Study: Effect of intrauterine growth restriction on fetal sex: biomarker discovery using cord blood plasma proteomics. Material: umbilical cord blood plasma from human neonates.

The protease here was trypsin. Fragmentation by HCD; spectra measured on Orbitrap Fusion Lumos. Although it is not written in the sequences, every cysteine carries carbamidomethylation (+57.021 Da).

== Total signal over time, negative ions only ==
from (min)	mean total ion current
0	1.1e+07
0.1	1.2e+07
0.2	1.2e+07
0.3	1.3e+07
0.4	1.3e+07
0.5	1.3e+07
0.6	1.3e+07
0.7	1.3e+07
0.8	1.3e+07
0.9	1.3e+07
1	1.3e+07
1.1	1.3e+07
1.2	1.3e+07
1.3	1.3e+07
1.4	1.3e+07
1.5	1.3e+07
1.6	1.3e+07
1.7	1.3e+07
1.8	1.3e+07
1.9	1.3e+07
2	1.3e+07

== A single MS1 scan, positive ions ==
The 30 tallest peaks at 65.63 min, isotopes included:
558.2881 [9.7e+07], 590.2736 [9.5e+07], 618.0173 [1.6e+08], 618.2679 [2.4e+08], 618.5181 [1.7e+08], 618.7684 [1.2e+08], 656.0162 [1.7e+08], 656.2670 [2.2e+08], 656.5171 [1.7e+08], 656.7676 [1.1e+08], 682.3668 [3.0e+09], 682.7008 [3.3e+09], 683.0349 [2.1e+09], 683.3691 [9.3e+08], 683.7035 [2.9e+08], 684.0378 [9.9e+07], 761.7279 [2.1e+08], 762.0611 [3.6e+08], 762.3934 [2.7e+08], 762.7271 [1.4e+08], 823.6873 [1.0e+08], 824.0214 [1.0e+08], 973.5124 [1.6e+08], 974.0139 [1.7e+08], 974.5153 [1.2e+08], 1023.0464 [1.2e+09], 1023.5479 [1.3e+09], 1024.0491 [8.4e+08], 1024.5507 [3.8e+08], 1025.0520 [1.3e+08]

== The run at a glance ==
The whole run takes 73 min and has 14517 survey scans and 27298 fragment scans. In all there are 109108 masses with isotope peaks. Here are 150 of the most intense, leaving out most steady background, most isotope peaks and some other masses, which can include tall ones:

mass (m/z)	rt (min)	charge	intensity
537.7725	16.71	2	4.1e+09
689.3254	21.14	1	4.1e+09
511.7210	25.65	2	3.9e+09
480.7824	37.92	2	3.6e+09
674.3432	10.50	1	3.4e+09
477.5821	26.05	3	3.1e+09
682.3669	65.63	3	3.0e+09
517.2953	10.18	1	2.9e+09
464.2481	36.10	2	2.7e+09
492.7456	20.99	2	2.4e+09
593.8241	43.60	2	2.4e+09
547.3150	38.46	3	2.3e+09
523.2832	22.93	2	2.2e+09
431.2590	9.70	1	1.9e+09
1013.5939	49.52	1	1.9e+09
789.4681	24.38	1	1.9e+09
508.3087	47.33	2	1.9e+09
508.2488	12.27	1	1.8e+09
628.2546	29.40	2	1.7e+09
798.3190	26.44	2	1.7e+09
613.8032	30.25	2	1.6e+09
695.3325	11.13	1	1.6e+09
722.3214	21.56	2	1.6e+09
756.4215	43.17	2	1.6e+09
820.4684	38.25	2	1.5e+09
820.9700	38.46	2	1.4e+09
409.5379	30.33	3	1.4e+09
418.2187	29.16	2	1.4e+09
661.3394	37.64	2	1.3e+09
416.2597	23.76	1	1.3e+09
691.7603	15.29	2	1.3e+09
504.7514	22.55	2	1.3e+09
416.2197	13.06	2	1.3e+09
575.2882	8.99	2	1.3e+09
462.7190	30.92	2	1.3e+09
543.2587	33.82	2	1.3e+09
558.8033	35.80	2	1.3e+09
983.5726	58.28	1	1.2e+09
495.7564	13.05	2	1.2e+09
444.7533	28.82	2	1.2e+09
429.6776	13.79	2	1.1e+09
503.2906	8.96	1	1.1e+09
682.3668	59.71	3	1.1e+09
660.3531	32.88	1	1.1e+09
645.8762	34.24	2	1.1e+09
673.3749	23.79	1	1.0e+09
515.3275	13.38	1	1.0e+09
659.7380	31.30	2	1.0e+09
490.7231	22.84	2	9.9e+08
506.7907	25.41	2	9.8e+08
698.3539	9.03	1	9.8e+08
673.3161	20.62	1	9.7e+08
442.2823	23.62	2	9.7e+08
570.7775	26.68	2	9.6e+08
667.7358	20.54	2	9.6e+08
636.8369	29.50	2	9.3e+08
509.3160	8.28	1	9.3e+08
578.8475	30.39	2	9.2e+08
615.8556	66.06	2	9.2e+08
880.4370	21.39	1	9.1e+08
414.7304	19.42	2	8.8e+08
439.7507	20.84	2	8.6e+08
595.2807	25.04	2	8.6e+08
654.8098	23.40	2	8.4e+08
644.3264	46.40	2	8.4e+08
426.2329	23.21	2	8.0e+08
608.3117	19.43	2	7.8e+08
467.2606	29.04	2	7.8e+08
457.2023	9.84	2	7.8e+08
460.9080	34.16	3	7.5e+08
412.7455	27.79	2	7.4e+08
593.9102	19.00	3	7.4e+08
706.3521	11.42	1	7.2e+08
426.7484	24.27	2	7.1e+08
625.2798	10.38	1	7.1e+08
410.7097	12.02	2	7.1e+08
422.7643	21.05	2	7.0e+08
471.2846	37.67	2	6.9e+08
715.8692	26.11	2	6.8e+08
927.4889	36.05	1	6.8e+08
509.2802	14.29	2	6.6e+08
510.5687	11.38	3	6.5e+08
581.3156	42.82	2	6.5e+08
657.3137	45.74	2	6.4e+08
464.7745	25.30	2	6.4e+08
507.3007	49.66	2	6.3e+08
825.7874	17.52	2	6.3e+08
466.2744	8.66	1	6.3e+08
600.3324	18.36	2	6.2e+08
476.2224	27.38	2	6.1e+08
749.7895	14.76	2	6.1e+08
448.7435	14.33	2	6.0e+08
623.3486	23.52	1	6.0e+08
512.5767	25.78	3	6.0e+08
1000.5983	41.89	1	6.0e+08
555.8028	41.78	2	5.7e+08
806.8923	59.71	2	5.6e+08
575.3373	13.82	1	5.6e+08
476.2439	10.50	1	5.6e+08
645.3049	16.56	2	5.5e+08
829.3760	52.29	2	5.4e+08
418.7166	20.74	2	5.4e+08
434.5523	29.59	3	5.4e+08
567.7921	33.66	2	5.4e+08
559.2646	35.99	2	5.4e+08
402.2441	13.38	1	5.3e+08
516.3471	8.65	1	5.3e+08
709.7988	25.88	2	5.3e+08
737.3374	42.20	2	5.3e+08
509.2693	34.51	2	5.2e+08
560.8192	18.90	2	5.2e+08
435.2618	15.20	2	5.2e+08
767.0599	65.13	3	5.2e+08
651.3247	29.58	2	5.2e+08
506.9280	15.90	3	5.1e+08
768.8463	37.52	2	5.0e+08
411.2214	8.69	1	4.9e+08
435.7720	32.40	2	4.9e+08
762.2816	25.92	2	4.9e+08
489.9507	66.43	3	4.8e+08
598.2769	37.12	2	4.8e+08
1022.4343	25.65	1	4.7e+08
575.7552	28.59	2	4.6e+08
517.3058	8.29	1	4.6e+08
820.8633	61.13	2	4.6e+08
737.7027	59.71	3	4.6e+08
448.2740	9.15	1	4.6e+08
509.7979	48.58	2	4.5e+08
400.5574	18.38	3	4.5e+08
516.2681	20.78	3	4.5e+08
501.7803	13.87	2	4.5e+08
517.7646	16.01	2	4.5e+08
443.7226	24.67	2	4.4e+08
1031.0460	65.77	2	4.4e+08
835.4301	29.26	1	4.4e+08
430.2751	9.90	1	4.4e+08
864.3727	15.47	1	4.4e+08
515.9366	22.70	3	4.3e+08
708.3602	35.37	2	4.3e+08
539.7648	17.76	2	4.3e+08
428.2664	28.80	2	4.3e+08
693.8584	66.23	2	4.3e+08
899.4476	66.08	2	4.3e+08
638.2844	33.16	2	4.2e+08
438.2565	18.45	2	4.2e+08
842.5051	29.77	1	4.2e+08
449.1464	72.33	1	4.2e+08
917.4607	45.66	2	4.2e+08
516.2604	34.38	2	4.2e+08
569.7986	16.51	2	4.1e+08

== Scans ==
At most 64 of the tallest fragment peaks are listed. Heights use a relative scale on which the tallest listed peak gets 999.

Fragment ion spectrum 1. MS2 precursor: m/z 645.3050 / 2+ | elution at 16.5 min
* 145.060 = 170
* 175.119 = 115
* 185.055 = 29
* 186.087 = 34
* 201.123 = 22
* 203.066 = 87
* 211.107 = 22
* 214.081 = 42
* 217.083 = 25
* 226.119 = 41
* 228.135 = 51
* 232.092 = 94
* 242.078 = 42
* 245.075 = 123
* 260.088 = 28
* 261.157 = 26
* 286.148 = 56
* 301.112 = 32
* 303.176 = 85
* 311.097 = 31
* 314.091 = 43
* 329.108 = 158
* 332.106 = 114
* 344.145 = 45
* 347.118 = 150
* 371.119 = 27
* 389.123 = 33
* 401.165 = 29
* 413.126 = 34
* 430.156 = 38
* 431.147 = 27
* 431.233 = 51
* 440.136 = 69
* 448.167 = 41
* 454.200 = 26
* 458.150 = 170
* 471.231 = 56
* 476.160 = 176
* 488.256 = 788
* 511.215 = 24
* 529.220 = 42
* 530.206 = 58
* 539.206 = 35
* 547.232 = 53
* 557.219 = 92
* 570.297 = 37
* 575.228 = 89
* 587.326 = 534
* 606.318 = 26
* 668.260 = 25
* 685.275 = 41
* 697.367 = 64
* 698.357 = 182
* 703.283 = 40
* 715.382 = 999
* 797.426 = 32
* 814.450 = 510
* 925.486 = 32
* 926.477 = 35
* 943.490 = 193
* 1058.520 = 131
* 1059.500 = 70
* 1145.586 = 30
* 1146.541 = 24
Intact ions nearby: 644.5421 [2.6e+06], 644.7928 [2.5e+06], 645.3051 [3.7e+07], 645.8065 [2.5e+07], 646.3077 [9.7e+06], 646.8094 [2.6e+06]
Marked peaks: 175.12 is y1 +R, 303.18 is y2 +Q, 431.23 is y3 +Q, 488.26 is y4 +G, 587.33 is y5 +V, 715.38 is y6 +Q, 814.45 is y7 +V, 943.49 is y8 +E, 1058.52 is y9 +D, 145.06 is b2 +SG, 232.09 is b3 +S, 347.12 is b4 +D, 476.16 is b5 +E, 575.23 is b6 +V, 703.28 is b7 +Q, 286.15 is y2-17, 471.23 is y4-17, 570.30 is y5-17, 698.36 is y6-17, 797.43 is y7-17, 925.49 is y8-18, 214.08 is b3-18, 329.11 is b4-18, 458.15 is b5-18, 557.22 is b6-18, 685.28 is b7-18, 448.17 is a5, 547.23 is a6, 185.06 is internal SD-18, 186.09 is internal GQ, 203.07 is internal SD, 217.08 is internal DE-28, 228.14 is internal VQ, 242.08 is internal GSD-18, 245.08 is internal DE, 260.09 is internal GSD, 332.11 is internal SDE, 344.15 is internal DEV
Rank 1: SGSDEVQVGQQR
Estimated confidence: very strong, 99%

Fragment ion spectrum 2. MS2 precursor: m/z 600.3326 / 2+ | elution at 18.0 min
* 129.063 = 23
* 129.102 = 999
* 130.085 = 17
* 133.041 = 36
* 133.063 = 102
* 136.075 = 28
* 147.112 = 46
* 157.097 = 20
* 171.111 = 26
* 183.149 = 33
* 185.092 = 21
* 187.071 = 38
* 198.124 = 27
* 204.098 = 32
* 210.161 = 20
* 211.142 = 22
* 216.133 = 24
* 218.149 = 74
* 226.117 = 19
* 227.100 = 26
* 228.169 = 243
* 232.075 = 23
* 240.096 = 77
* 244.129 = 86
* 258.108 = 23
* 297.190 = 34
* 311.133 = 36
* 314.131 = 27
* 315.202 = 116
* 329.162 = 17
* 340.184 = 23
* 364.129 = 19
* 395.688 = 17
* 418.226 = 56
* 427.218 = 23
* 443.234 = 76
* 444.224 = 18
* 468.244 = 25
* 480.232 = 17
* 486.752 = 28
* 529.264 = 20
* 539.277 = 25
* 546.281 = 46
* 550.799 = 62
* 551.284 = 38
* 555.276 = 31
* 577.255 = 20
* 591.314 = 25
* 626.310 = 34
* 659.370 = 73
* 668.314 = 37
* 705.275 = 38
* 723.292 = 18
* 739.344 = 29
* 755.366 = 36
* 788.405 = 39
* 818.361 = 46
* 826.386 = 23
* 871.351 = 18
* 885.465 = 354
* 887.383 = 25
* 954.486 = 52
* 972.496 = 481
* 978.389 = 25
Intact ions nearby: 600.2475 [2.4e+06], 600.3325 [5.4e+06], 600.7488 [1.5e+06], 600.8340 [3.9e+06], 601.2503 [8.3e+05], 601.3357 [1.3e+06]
Marked peaks: 147.11 is y1 +K, 218.15 is y2 +A, 418.23 is y4 +AE, 546.28 is y5 +Q, 659.37 is y6 +L, 788.41 is y7 +E, 885.47 is y8 +P, 443.23 is y8(2+), 972.50 is y9 +S, 486.75 is y9(2+), 550.80 is y10(2+) +K, 228.17 is b2 +VK, 315.20 is b3 +S, 129.10 is y1-18, 130.09 is y1-17, 529.26 is y5-17, 954.49 is y9-18, 210.16 is b2-18, 211.14 is b2-17, 297.19 is b3-18, 157.10 is internal SP-28, 185.09 is internal SP, 198.12 is internal KS-18, 216.13 is internal KS, 227.10 is internal PE, 314.13 is internal SPE, 340.18 is internal PEL, 427.22 is internal SPEL, 468.24 is internal PELQ, 539.28 is internal PELQA
Rank 1: VKSPELQAEAK
Estimated confidence: very strong, 99%

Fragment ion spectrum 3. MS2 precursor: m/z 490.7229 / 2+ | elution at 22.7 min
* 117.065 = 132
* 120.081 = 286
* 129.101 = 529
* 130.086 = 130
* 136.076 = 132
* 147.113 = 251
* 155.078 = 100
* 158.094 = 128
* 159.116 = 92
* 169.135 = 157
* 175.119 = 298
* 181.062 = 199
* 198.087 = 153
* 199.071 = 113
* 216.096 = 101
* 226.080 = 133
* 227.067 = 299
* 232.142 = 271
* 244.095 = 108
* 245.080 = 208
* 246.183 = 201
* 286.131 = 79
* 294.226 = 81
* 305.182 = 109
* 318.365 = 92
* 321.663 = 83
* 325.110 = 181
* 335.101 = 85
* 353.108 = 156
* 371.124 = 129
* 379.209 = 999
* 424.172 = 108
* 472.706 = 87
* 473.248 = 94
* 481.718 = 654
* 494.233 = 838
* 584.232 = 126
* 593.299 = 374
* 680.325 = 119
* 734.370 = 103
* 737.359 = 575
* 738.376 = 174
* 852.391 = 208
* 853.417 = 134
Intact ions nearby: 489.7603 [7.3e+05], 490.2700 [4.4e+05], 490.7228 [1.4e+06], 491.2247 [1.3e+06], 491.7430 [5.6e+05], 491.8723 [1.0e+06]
Marked peaks: 175.12 is y1 +R, 232.14 is y2 +G, 379.21 is y3 +F, 494.23 is y4 +D, 593.30 is y5 +V, 680.33 is y6 +S, 737.36 is y7 +G, 852.39 is y8 +D, 244.10 is b2 +QD, 158.09 is y1-17, 226.08 is b2-18, 227.07 is b2-17, 371.12 is b4-17, 584.23 is b6-18, 216.10 is a2, 481.72 is precursor-18(2+), 120.08 is Imm-F
Rank 1: QDGSVDFGR
Estimated confidence: very strong, 99%

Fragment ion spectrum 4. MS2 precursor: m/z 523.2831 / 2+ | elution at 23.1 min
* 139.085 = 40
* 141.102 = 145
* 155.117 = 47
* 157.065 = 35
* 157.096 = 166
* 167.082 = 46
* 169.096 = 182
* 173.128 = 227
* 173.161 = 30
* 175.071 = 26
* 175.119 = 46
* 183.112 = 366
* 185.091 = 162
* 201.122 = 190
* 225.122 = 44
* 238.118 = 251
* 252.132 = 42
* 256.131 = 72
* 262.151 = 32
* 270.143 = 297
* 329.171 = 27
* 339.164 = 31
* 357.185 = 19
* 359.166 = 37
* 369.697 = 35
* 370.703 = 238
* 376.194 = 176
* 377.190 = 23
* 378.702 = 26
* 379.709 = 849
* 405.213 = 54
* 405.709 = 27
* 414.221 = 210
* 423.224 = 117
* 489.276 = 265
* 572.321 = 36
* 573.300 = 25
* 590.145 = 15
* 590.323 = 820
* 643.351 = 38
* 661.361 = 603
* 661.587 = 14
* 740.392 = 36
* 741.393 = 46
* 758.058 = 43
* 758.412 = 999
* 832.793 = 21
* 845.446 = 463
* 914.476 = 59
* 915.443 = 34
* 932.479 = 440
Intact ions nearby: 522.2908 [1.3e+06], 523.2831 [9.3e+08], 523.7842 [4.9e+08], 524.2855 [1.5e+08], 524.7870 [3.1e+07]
Marked peaks: 175.12 is y1 +R, 262.15 is y2 +S, 376.19 is y3 +N, 489.28 is y4 +L, 590.32 is y5 +T, 661.36 is y6 +A, 758.41 is y7 +P, 379.71 is y7(2+), 845.45 is y8 +S, 423.22 is y8(2+), 932.48 is y9 +S, 201.12 is b2 +LS, 359.17 is y3-17, 572.32 is y5-18, 573.30 is y5-17, 643.35 is y6-18, 740.39 is y7-18, 741.39 is y7-17, 370.70 is y7-18(2+), 414.22 is y8-18(2+), 914.48 is y9-18, 915.44 is y9-17, 183.11 is b2-18, 270.14 is b3-18, 173.13 is a2, 141.10 is internal PA-28, 157.10 is internal SP-28, 167.08 is internal SP-18, 169.10 is internal PA, 175.07 is internal SS, 185.09 is internal SP
Rank 1: LSSPATLNSR
Estimated confidence: very strong, 99%

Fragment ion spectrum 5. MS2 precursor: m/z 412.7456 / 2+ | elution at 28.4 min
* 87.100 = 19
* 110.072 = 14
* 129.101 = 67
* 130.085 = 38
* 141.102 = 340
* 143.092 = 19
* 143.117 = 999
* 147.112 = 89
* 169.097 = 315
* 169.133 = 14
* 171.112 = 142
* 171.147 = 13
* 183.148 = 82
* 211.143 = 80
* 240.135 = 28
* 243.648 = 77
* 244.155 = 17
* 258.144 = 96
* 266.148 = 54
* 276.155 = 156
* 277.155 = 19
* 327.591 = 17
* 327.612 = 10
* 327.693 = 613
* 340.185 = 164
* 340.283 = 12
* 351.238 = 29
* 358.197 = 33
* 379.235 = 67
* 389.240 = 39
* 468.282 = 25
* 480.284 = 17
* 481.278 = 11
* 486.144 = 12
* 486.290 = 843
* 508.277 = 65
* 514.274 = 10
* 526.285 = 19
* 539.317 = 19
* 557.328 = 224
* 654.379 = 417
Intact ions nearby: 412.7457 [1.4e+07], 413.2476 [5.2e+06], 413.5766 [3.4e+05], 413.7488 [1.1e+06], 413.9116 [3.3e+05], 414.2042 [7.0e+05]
Marked peaks: 147.11 is y1 +K, 276.16 is y2 +E, 389.24 is y3 +I, 486.29 is y4 +P, 243.65 is y4(2+), 557.33 is y5 +A, 654.38 is y6 +P, 327.69 is y6(2+), 171.11 is b2 +GL, 129.10 is y1-18, 130.09 is y1-17, 258.14 is y2-18, 468.28 is y4-18, 539.32 is y5-18, 143.12 is a2, 141.10 is internal PA-28, 169.10 is internal PA, 183.15 is internal LP-28, 211.14 is internal LP, 266.15 is internal PAP, 340.19 is internal PIE, 379.24 is internal LPAP, 508.28 is internal PAPIE
Rank 1: GLPAPIEK
Estimated confidence: very strong, 99%

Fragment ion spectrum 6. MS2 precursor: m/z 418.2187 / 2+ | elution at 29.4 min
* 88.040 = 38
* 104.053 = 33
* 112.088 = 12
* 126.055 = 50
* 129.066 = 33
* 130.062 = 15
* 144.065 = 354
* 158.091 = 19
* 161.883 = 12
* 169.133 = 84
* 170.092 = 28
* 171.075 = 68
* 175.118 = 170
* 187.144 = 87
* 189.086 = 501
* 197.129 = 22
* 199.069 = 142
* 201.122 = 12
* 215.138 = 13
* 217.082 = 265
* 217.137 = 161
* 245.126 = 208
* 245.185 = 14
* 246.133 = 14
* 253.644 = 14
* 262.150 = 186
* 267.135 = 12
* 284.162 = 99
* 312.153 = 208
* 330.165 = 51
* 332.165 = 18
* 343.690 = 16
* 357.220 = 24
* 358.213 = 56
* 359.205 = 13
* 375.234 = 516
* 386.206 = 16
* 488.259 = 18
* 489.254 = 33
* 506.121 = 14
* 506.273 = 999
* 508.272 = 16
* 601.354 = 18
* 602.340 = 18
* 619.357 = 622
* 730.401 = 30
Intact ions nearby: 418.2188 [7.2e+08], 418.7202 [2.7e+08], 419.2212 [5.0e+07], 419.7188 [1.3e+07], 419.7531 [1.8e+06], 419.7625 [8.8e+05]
Marked peaks: 175.12 is y1 +R, 262.15 is y2 +S, 375.23 is y3 +I, 506.27 is y4 +M, 253.64 is y4(2+), 619.36 is y5 +L, 217.08 is b2 +DT, 330.17 is b3 +L, 158.09 is y1-17, 245.13 is y2-17, 357.22 is y3-18, 488.26 is y4-18, 199.07 is b2-18, 312.15 is b3-18, 88.04 is a1, 189.09 is a2, 187.14 is internal TL-28, 197.13 is internal TL-18, 201.12 is internal IS, 215.14 is internal TL, 332.17 is internal MIS, 358.21 is internal LMI, 104.05 is Imm-M, 112.09 is Imm-R-17
Rank 1: DTLMISR
Estimated confidence: strong, 95%

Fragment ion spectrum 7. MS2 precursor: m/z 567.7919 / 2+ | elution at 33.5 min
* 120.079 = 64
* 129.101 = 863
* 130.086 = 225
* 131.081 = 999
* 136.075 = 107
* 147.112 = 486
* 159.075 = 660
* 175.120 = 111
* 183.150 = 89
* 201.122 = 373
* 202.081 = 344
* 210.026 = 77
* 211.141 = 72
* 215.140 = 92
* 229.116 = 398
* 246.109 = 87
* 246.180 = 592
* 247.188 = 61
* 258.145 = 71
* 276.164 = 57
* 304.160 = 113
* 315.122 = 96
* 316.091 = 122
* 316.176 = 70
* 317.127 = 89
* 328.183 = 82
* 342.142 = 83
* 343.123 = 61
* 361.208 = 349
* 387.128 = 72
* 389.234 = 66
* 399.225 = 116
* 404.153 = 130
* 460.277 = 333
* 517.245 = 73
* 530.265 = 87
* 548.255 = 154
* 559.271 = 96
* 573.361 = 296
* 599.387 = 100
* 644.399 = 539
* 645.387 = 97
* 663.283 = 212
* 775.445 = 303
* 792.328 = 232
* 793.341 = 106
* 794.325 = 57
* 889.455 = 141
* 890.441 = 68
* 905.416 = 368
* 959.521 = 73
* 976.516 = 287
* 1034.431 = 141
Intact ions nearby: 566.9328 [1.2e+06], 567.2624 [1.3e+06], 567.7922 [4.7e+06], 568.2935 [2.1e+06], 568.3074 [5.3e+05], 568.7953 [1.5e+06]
Marked peaks: 147.11 is y1 +K, 246.18 is y2 +V, 361.21 is y3 +D, 460.28 is y4 +V, 573.36 is y5 +I, 644.40 is y6 +A, 775.45 is y7 +M, 976.52 is y9 +SN, 159.08 is b2 +SA, 246.11 is b3 +S, 129.10 is y1-18, 130.09 is y1-17, 342.14 is b4-18, 343.12 is b4-17, 131.08 is a2, 202.08 is internal SN, 317.13 is internal NMA, 399.23 is internal AIVD
Rank 1: SASNMAIVDVK
Estimated confidence: very strong, 99%

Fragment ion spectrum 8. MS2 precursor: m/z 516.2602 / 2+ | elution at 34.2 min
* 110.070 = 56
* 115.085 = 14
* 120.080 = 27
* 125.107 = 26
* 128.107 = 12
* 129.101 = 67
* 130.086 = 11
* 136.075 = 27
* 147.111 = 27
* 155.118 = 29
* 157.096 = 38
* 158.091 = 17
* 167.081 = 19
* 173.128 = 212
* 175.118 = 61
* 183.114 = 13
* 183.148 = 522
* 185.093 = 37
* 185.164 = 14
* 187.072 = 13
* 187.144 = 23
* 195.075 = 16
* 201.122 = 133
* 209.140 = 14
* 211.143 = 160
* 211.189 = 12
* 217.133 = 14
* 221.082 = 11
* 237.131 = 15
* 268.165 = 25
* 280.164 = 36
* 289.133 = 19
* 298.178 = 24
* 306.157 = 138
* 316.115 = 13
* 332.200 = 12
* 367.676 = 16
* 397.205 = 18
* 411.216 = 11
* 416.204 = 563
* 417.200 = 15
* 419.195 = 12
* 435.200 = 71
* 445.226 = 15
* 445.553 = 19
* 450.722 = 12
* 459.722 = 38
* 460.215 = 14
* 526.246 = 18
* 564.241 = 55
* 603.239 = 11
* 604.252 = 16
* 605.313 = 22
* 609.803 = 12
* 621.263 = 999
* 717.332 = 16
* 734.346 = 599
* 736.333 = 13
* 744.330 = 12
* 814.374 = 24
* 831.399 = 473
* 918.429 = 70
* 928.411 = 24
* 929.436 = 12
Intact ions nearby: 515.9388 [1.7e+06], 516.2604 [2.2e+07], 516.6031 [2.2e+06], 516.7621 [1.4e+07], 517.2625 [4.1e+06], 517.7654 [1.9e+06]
Marked peaks: 175.12 is y1 +R, 306.16 is y2 +M, 435.20 is y3 +E, 564.24 is y4 +E, 621.26 is y5 +G, 734.35 is y6 +L, 367.68 is y6(2+), 831.40 is y7 +P, 416.20 is y7(2+), 918.43 is y8 +S, 459.72 is y8(2+), 201.12 is b2 +LS, 298.18 is b3 +P, 158.09 is y1-17, 289.13 is y2-17, 814.37 is y7-17, 183.11 is b2-18, 280.16 is b3-18, 173.13 is a2, 157.10 is internal SP-28, 167.08 is internal SP-18, 183.15 is internal PL-28, 185.09 is internal SP, 187.07 is internal GE, 211.14 is internal PL, 268.17 is internal PLG, 316.12 is internal GEE, 397.21 is internal PLGE, 526.25 is internal PLGEE
Rank 1: LSPLGEEMR
Estimated confidence: very strong, 99%

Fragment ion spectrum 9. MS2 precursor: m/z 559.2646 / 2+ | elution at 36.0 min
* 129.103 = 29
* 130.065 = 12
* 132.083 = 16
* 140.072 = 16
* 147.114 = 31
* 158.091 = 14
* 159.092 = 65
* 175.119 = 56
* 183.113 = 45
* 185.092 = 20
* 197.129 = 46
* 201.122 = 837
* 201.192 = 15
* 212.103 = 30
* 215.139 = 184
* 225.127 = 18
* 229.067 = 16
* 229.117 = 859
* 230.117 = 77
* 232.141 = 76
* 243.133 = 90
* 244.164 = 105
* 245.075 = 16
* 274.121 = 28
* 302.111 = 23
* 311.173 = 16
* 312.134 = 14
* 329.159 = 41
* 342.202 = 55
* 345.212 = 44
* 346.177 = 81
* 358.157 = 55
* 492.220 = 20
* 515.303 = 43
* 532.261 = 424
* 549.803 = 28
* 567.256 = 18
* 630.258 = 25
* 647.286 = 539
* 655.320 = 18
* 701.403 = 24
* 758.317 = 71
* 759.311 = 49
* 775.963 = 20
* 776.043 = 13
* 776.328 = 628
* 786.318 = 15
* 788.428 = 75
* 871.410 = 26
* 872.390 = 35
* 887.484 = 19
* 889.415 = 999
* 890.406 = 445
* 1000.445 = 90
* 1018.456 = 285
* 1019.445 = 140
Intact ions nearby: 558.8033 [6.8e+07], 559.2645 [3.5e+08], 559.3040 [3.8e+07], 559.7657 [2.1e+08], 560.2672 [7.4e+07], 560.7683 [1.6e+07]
Marked peaks: 175.12 is y1 +R, 232.14 is y2 +G, 346.18 is y3 +N, 532.26 is y4 +W, 647.29 is y5 +D, 776.33 is y6 +E, 889.42 is y7 +L, 1018.46 is y8 +E, 229.12 is b2 +VE, 342.20 is b3 +L, 158.09 is y1-17, 329.16 is y3-17, 630.26 is y5-17, 758.32 is y6-18, 759.31 is y6-17, 871.41 is y7-18, 872.39 is y7-17, 1000.45 is y8-18, 201.12 is a2, 215.14 is internal EL-28, 243.13 is internal EL, 245.08 is internal ED, 302.11 is internal DW, 358.16 is internal LED, 159.09 is Imm-W
Rank 1: VELEDWNGR
Estimated confidence: very strong, 99%

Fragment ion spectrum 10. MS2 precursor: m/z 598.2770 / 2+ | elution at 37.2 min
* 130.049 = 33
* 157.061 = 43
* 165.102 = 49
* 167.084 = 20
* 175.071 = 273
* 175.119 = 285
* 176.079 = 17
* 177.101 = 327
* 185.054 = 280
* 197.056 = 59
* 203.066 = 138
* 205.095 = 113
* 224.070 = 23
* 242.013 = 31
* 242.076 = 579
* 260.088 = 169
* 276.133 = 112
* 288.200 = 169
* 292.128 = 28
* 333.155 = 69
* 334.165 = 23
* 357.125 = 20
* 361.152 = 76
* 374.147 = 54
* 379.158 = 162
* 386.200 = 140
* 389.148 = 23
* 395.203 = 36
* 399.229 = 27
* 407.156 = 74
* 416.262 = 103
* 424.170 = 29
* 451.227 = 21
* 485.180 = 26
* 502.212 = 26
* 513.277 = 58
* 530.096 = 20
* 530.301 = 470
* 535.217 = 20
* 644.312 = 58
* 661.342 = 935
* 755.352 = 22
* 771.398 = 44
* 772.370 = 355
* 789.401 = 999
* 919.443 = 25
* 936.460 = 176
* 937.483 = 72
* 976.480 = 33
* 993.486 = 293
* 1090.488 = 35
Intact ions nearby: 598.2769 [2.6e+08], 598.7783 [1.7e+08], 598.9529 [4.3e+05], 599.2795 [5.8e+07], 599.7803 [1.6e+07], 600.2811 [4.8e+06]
Marked peaks: 175.12 is y1 +R, 288.20 is y2 +L, 416.26 is y3 +Q, 530.30 is y4 +N, 661.34 is y5 +M, 789.40 is y6 +Q, 395.20 is y6(2+), 936.46 is y7 +F, 993.49 is y8 +G, 203.07 is b2 +DS, 260.09 is b3 +G, 407.16 is b4 +F, 535.22 is b5 +Q, 399.23 is y3-17, 513.28 is y4-17, 644.31 is y5-17, 772.37 is y6-17, 919.44 is y7-17, 976.48 is y8-17, 185.05 is b2-18, 242.08 is b3-18, 389.15 is b4-18, 175.07 is a2, 379.16 is a4, 177.10 is internal GF-28, 205.10 is internal GF, 276.13 is internal FQ, 292.13 is internal SGF, 333.16 is internal GFQ, 374.15 is internal QMN
Rank 1: DSGFQMNQLR
Estimated confidence: very strong, 99%

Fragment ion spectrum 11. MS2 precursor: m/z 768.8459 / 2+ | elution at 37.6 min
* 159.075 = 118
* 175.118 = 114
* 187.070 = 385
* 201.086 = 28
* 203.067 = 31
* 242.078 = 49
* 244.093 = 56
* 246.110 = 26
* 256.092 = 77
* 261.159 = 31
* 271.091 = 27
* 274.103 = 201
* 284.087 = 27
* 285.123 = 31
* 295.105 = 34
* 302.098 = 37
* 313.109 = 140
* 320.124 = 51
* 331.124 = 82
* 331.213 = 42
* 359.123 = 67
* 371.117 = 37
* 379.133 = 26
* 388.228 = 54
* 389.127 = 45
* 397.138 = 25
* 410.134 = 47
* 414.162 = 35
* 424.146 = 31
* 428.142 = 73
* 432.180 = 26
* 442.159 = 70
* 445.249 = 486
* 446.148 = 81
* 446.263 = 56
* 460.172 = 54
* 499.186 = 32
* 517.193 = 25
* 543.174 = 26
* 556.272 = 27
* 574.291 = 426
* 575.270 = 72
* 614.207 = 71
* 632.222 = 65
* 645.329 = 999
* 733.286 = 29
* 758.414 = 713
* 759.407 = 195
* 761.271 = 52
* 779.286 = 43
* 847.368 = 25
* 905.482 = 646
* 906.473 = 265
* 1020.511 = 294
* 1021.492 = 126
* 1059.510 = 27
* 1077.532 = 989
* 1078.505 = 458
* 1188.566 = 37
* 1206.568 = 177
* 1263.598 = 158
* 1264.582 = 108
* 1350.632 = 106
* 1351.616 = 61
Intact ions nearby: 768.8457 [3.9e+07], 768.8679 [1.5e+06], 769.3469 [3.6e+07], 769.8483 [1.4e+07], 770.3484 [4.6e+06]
Marked peaks: 175.12 is y1 +R, 331.21 is y3 +GV, 388.23 is y4 +G, 445.25 is y5 +G, 574.29 is y6 +E, 645.33 is y7 +A, 758.41 is y8 +L, 905.48 is y9 +F, 1020.51 is y10 +D, 1077.53 is y11 +G, 1206.57 is y12 +E, 1263.60 is y13 +G, 1350.63 is y14 +S, 187.07 is b2 +AD, 274.10 is b3 +S, 331.12 is b4 +G, 460.17 is b5 +E, 517.19 is b6 +G, 632.22 is b7 +D, 779.29 is b8 +F, 1059.51 is y11-18, 1188.57 is y12-18, 256.09 is b3-18, 313.11 is b4-18, 442.16 is b5-18, 499.19 is b6-18, 614.21 is b7-18, 761.27 is b8-18, 159.08 is a2, 246.11 is a3, 201.09 is internal AE, 203.07 is internal DS, 244.09 is internal GEG, 261.16 is internal FL, 284.09 is internal EGD-18, 302.10 is internal EGD, 320.12 is internal GDF, 389.13 is internal DSGE
Rank 1: ADSGEGDFLAEGGGVR
Estimated confidence: very strong, 99%

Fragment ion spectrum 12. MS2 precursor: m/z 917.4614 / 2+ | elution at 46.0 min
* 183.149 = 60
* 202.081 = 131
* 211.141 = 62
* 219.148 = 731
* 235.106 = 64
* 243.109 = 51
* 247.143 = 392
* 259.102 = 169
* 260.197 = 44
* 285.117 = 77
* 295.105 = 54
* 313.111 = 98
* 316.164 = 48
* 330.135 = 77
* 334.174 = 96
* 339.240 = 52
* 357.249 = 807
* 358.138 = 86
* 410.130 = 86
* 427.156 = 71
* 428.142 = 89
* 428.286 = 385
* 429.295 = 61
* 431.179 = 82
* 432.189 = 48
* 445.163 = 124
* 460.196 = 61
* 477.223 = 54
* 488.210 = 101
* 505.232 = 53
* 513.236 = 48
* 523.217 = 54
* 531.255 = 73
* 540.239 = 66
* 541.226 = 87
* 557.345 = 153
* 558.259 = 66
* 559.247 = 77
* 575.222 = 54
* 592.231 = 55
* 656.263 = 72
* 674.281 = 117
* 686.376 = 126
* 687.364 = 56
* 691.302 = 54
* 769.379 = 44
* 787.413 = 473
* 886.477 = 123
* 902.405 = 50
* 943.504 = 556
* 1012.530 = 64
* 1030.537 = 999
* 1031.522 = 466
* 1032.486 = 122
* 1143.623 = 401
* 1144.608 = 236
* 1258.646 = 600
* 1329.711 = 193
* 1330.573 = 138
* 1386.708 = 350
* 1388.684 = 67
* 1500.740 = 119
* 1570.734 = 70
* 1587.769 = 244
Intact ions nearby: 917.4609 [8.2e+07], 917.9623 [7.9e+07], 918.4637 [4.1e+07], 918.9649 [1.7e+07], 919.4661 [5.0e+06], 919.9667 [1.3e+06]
Marked peaks: 260.20 is y2 +LK, 357.25 is y3 +P, 428.29 is y4 +A, 686.38 is y6 +EE, 787.41 is y7 +T, 886.48 is y8 +V, 943.50 is y9 +G, 1030.54 is y10 +S, 1143.62 is y11 +L, 1258.65 is y12 +D, 1386.71 is y14 +GA, 1500.74 is y15 +N, 1587.77 is y16 +S, 247.14 is b2 +VF, 334.17 is b3 +S, 505.23 is b5 +NG, 691.30 is b7 +AD, 339.24 is y3-18, 1012.53 is y10-18, 1570.73 is y16-17, 316.16 is b3-18, 488.21 is b5-17, 558.26 is b6-18, 559.25 is b6-17, 674.28 is b7-17, 219.15 is a2, 183.15 is internal PL-28, 202.08 is internal SN, 211.14 is internal PL, 235.11 is internal FS, 243.11 is internal NGA, 259.10 is internal SNG
Rank 1: VFSNGADLSGVTEEAPLK
Estimated confidence: very strong, 99%

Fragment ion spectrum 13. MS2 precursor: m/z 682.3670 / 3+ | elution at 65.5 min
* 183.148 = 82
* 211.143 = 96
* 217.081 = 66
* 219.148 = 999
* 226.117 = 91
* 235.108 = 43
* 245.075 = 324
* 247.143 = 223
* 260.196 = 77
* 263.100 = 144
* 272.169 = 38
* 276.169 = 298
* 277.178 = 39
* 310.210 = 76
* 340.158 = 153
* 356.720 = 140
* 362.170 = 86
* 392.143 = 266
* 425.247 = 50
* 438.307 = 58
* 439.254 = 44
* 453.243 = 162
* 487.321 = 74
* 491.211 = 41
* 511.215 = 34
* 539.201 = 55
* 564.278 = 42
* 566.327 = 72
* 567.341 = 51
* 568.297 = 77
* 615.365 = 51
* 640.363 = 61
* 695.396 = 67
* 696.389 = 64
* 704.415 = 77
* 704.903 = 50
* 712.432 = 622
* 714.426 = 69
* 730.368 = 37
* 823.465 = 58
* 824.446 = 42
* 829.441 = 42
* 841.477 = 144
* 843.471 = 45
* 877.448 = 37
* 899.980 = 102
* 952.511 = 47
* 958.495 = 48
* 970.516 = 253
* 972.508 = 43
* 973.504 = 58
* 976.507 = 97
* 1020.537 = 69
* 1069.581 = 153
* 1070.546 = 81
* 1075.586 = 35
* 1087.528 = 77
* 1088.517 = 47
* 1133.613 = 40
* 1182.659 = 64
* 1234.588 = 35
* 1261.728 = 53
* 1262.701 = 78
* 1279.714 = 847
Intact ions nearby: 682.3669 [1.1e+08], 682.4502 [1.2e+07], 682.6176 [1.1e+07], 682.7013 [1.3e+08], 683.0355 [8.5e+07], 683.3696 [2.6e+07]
Marked peaks: 260.20 is y2 +IK, 487.32 is y4 +NL, 712.43 is y6 +PQ, 356.72 is y6(2+), 841.48 is y7 +E, 970.52 is y8 +E, 1069.58 is y9 +V, 1182.66 is y10 +L, 1279.71 is y11 +P, 640.36 is y11(2+), 704.42 is y12(2+) +K, 899.98 is y15(2+) +DEF, 973.50 is y16(2+) +F, 247.14 is b2 +VF, 362.17 is b3 +D, 491.21 is b4 +E, 976.51 is b8, 1075.59 is b9 +V, 695.40 is y6-17, 823.47 is y7-18, 824.45 is y7-17, 952.51 is y8-18, 1262.70 is y11-17, 958.50 is b8-18, 219.15 is a2, 183.15 is internal PL-28, 211.14 is internal PL, 217.08 is internal DE-28, 226.12 is internal PQ, 235.11 is internal FD-28, 245.08 is internal DE, 263.10 is internal FD, 276.17 is internal FK, 310.21 is internal PLV, 340.16 is internal PQN, 392.14 is internal FDE, 438.31 is internal KPLV, 439.25 is internal PLVE, 453.24 is internal PQNL, 566.33 is internal PQNLI, 568.30 is internal PLVEE
Rank 1: VFDEFKPLVEEPQNLIK
Estimated confidence: very strong, 99%

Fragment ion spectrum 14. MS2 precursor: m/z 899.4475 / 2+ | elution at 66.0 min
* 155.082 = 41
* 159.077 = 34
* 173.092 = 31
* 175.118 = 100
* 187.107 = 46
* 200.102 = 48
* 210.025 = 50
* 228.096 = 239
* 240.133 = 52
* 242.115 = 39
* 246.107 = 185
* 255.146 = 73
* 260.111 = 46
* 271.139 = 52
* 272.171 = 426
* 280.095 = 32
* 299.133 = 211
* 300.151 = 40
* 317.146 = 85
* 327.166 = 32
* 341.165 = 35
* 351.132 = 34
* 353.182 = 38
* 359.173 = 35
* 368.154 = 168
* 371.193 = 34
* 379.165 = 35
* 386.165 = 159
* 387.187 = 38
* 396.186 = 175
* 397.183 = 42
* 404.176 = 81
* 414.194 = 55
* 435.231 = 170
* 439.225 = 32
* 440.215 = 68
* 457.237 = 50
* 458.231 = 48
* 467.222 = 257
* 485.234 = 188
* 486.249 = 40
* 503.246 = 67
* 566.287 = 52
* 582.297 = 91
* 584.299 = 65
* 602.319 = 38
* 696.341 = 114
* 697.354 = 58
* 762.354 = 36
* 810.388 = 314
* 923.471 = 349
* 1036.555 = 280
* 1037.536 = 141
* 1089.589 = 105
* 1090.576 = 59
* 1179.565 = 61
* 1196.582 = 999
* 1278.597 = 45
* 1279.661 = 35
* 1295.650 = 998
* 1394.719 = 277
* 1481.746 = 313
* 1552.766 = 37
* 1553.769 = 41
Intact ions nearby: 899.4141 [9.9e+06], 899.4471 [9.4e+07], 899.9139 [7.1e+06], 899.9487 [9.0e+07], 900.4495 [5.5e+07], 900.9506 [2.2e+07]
Marked peaks: 175.12 is y1 +R, 272.17 is y2 +P, 435.23 is y3 +Y, 582.30 is y4 +F, 696.34 is y5 +N, 810.39 is y6 +N, 923.47 is y7 +L, 1036.56 is y8 +L, 1196.58 is y9 +C, 1295.65 is y10 +V, 1394.72 is y11 +V, 1481.75 is y12 +S, 1552.77 is y13 +A, 246.11 is b3 +SGT, 317.15 is b4 +A, 404.18 is b5 +S, 503.25 is b6 +V, 602.32 is b7 +V, 762.35 is b8 +C, 255.15 is y2-17, 1179.57 is y9-17, 228.10 is b3-18, 299.13 is b4-18, 386.17 is b5-18, 485.23 is b6-18, 584.30 is b7-18, 155.08 is internal TA-18, 159.08 is internal GT, 173.09 is internal TA, 187.11 is internal SV, 359.17 is internal VVC, 1553.77 is y13+i
Rank 1: SGTASVVCLLNNFYPR
Estimated confidence: very strong, 99%

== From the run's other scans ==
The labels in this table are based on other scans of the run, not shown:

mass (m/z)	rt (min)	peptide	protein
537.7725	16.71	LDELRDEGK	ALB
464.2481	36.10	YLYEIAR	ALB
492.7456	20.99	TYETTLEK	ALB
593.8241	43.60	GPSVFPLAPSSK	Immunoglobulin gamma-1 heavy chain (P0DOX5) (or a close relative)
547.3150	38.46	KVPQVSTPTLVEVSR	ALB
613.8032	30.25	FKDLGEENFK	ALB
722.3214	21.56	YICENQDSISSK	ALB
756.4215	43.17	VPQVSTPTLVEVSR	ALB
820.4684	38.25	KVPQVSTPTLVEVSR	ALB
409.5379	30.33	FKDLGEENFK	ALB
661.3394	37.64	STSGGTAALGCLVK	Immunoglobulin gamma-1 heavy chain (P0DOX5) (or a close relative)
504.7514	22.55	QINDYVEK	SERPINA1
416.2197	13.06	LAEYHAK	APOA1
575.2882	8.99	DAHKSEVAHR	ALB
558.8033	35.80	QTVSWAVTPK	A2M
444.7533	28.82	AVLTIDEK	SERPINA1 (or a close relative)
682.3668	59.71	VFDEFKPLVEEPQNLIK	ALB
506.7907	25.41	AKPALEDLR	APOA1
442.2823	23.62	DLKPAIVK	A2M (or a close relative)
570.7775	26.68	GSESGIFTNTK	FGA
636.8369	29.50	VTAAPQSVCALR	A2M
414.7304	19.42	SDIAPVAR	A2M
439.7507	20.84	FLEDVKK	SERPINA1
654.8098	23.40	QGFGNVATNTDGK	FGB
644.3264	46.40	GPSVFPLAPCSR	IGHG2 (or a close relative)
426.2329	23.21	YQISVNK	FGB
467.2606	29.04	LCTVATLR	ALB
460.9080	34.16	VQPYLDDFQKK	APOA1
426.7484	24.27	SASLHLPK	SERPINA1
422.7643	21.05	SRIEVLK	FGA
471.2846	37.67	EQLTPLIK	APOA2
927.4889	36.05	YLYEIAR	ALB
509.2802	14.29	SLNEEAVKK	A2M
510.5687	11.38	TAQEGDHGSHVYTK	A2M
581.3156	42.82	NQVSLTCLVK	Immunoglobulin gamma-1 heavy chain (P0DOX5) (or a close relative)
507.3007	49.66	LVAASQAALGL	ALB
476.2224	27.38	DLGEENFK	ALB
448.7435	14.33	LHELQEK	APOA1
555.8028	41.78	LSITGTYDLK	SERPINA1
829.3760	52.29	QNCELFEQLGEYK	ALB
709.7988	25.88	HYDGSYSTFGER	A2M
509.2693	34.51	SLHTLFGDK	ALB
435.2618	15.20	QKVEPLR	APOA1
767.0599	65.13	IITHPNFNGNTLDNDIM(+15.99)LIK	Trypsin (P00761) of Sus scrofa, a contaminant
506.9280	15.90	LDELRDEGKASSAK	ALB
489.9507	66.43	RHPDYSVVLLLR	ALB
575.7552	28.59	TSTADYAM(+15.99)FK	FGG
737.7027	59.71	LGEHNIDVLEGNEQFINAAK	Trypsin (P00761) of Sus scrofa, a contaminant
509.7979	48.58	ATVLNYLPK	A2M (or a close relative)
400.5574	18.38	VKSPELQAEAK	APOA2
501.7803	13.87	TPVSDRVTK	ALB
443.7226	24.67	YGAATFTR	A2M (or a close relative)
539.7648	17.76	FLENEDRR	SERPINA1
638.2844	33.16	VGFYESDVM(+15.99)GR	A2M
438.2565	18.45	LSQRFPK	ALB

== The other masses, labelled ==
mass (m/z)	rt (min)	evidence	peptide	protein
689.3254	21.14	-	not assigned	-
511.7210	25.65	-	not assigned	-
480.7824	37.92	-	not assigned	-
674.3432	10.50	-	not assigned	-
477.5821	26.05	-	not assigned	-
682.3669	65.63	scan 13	VFDEFKPLVEEPQNLIK	ALB
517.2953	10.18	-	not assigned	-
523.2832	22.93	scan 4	LSSPATLNSR	Trypsin (P00761) of Sus scrofa, a contaminant
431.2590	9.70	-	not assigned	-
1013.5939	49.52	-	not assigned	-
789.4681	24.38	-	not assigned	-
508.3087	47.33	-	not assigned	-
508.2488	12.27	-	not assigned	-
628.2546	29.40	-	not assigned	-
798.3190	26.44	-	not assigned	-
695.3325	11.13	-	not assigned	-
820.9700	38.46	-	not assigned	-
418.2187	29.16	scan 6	DTLMISR	Immunoglobulin gamma-1 heavy chain (P0DOX5) (or a close relative)
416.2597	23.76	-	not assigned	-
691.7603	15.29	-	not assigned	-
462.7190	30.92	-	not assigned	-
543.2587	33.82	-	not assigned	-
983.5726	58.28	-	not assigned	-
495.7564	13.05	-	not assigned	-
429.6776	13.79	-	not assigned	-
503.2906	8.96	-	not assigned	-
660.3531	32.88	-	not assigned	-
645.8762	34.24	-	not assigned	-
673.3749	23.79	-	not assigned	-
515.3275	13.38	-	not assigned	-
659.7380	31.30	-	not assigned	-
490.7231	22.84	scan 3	QDGSVDFGR	FGB
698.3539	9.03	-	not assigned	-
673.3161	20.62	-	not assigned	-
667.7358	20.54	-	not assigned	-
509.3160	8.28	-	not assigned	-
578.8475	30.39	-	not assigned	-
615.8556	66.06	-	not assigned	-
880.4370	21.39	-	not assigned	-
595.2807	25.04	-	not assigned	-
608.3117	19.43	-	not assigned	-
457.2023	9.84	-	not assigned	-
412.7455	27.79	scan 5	GLPAPIEK	IGHG2 (or a close relative)
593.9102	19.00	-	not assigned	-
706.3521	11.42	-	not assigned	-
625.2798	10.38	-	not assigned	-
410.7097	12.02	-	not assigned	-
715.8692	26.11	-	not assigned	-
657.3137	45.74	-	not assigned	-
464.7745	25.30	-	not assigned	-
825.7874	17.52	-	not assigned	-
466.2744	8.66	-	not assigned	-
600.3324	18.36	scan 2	VKSPELQAEAK	APOA2
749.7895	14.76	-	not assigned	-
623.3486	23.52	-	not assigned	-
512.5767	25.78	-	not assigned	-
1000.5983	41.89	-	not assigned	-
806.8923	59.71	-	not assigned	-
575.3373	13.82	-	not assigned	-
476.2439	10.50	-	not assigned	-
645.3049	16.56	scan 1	SGSDEVQVGQQR	C3
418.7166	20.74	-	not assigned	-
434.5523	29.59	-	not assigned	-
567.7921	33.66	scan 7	SASNMAIVDVK	A2M
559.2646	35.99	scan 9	VELEDWNGR	FGG
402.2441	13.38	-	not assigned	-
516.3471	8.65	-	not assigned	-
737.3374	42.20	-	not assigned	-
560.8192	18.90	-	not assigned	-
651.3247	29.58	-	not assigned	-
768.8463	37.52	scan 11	ADSGEGDFLAEGGGVR	FGA
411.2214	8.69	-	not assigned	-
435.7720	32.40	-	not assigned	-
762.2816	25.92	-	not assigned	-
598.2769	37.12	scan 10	DSGFQMNQLR	TF
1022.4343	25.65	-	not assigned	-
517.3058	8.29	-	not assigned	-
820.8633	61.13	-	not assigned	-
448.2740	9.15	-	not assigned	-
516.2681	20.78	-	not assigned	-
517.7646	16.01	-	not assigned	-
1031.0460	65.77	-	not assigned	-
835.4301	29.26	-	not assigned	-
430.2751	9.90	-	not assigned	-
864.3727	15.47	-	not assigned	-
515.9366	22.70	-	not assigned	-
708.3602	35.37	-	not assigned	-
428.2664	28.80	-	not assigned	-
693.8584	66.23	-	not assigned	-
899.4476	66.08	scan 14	SGTASVVCLLNNFYPR	Immunoglobulin kappa light chain (P0DOX7) (or a close relative)
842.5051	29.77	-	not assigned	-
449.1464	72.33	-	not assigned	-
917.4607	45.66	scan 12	VFSNGADLSGVTEEAPLK	SERPINA1
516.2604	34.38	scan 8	LSPLGEEMR	APOA1
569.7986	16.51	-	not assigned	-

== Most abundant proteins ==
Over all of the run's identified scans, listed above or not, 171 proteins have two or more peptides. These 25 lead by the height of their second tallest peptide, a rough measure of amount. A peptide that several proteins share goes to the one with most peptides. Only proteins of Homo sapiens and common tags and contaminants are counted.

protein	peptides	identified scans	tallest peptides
Albumin (ALB, P02768)	121	708	4.9e+09 4.7e+09 4.1e+09
Trypsin (P00761, Sus scrofa), a common contaminant	12	52	3.9e+09 2.2e+09 5.2e+08
Immunoglobulin gamma-1 heavy chain (P0DOX5)	30	141	2.4e+09 1.4e+09 1.4e+09
Alpha-1-antitrypsin (SERPINA1, P01009)	46	207	1.3e+09 1.2e+09 8.6e+08
Apolipoprotein A-I (APOA1, P02647)	52	243	1.3e+09 9.8e+08 7.7e+08
Alpha-2-macroglobulin (A2M, P01023)	103	481	1.3e+09 9.7e+08 9.3e+08
Fibrinogen beta chain (FGB, P02675)	55	277	9.9e+08 8.4e+08 8.0e+08
Immunoglobulin heavy constant gamma 2 (IGHG2, P01859)	18	96	8.4e+08 7.4e+08 3.9e+08
Fibrinogen alpha chain (FGA, P02671)	75	249	9.6e+08 7.0e+08 5.0e+08
Apolipoprotein A-II (APOA2, P02652)	13	34	6.9e+08 6.2e+08 2.7e+08
Serotransferrin (TF, P02787)	63	182	5.6e+08 5.1e+08 4.8e+08
Fibrinogen gamma chain (FGG, P02679)	39	146	5.4e+08 4.6e+08 4.0e+08
Immunoglobulin kappa light chain (P0DOX7)	26	77	4.7e+08 4.3e+08 2.9e+08
Complement C3 (C3, P01024)	129	354	5.5e+08 3.5e+08 3.0e+08
Immunoglobulin lambda-1 light chain (P0DOX8) (or a close relative)	16	38	3.3e+08 2.5e+08 2.0e+08
Apolipoprotein E (APOE, P02649)	29	51	3.0e+08 2.2e+08 1.4e+08
Alpha-1-antichymotrypsin (SERPINA3, P01011)	20	41	2.6e+08 2.1e+08 6.3e+07
Inter-alpha-trypsin inhibitor heavy chain H2 (ITIH2, P19823)	27	43	1.4e+08 1.3e+08 8.6e+07
Apolipoprotein C-I (APOC1, P02654)	10	15	2.6e+08 1.1e+08 6.5e+07
Complement C4-B (C4B, P0C0L5)	51	85	1.0e+08 1.0e+08 8.3e+07
Apolipoprotein C-II (APOC2, P02655)	6	9	2.4e+08 9.2e+07 6.3e+07
Hemoglobin subunit gamma-2 (HBG2, P69892)	9	17	1.2e+08 8.1e+07 4.9e+07
Immunoglobulin kappa variable 3-20 (IGKV3-20, P01619)	9	18	1.2e+08 8.0e+07 3.2e+07
Actin, cytoplasmic 1 (ACTB, P60709)	14	23	1.1e+08 7.7e+07 3.2e+07
Angiotensinogen (AGT, P01019)	12	23	1.1e+08 7.5e+07 6.5e+07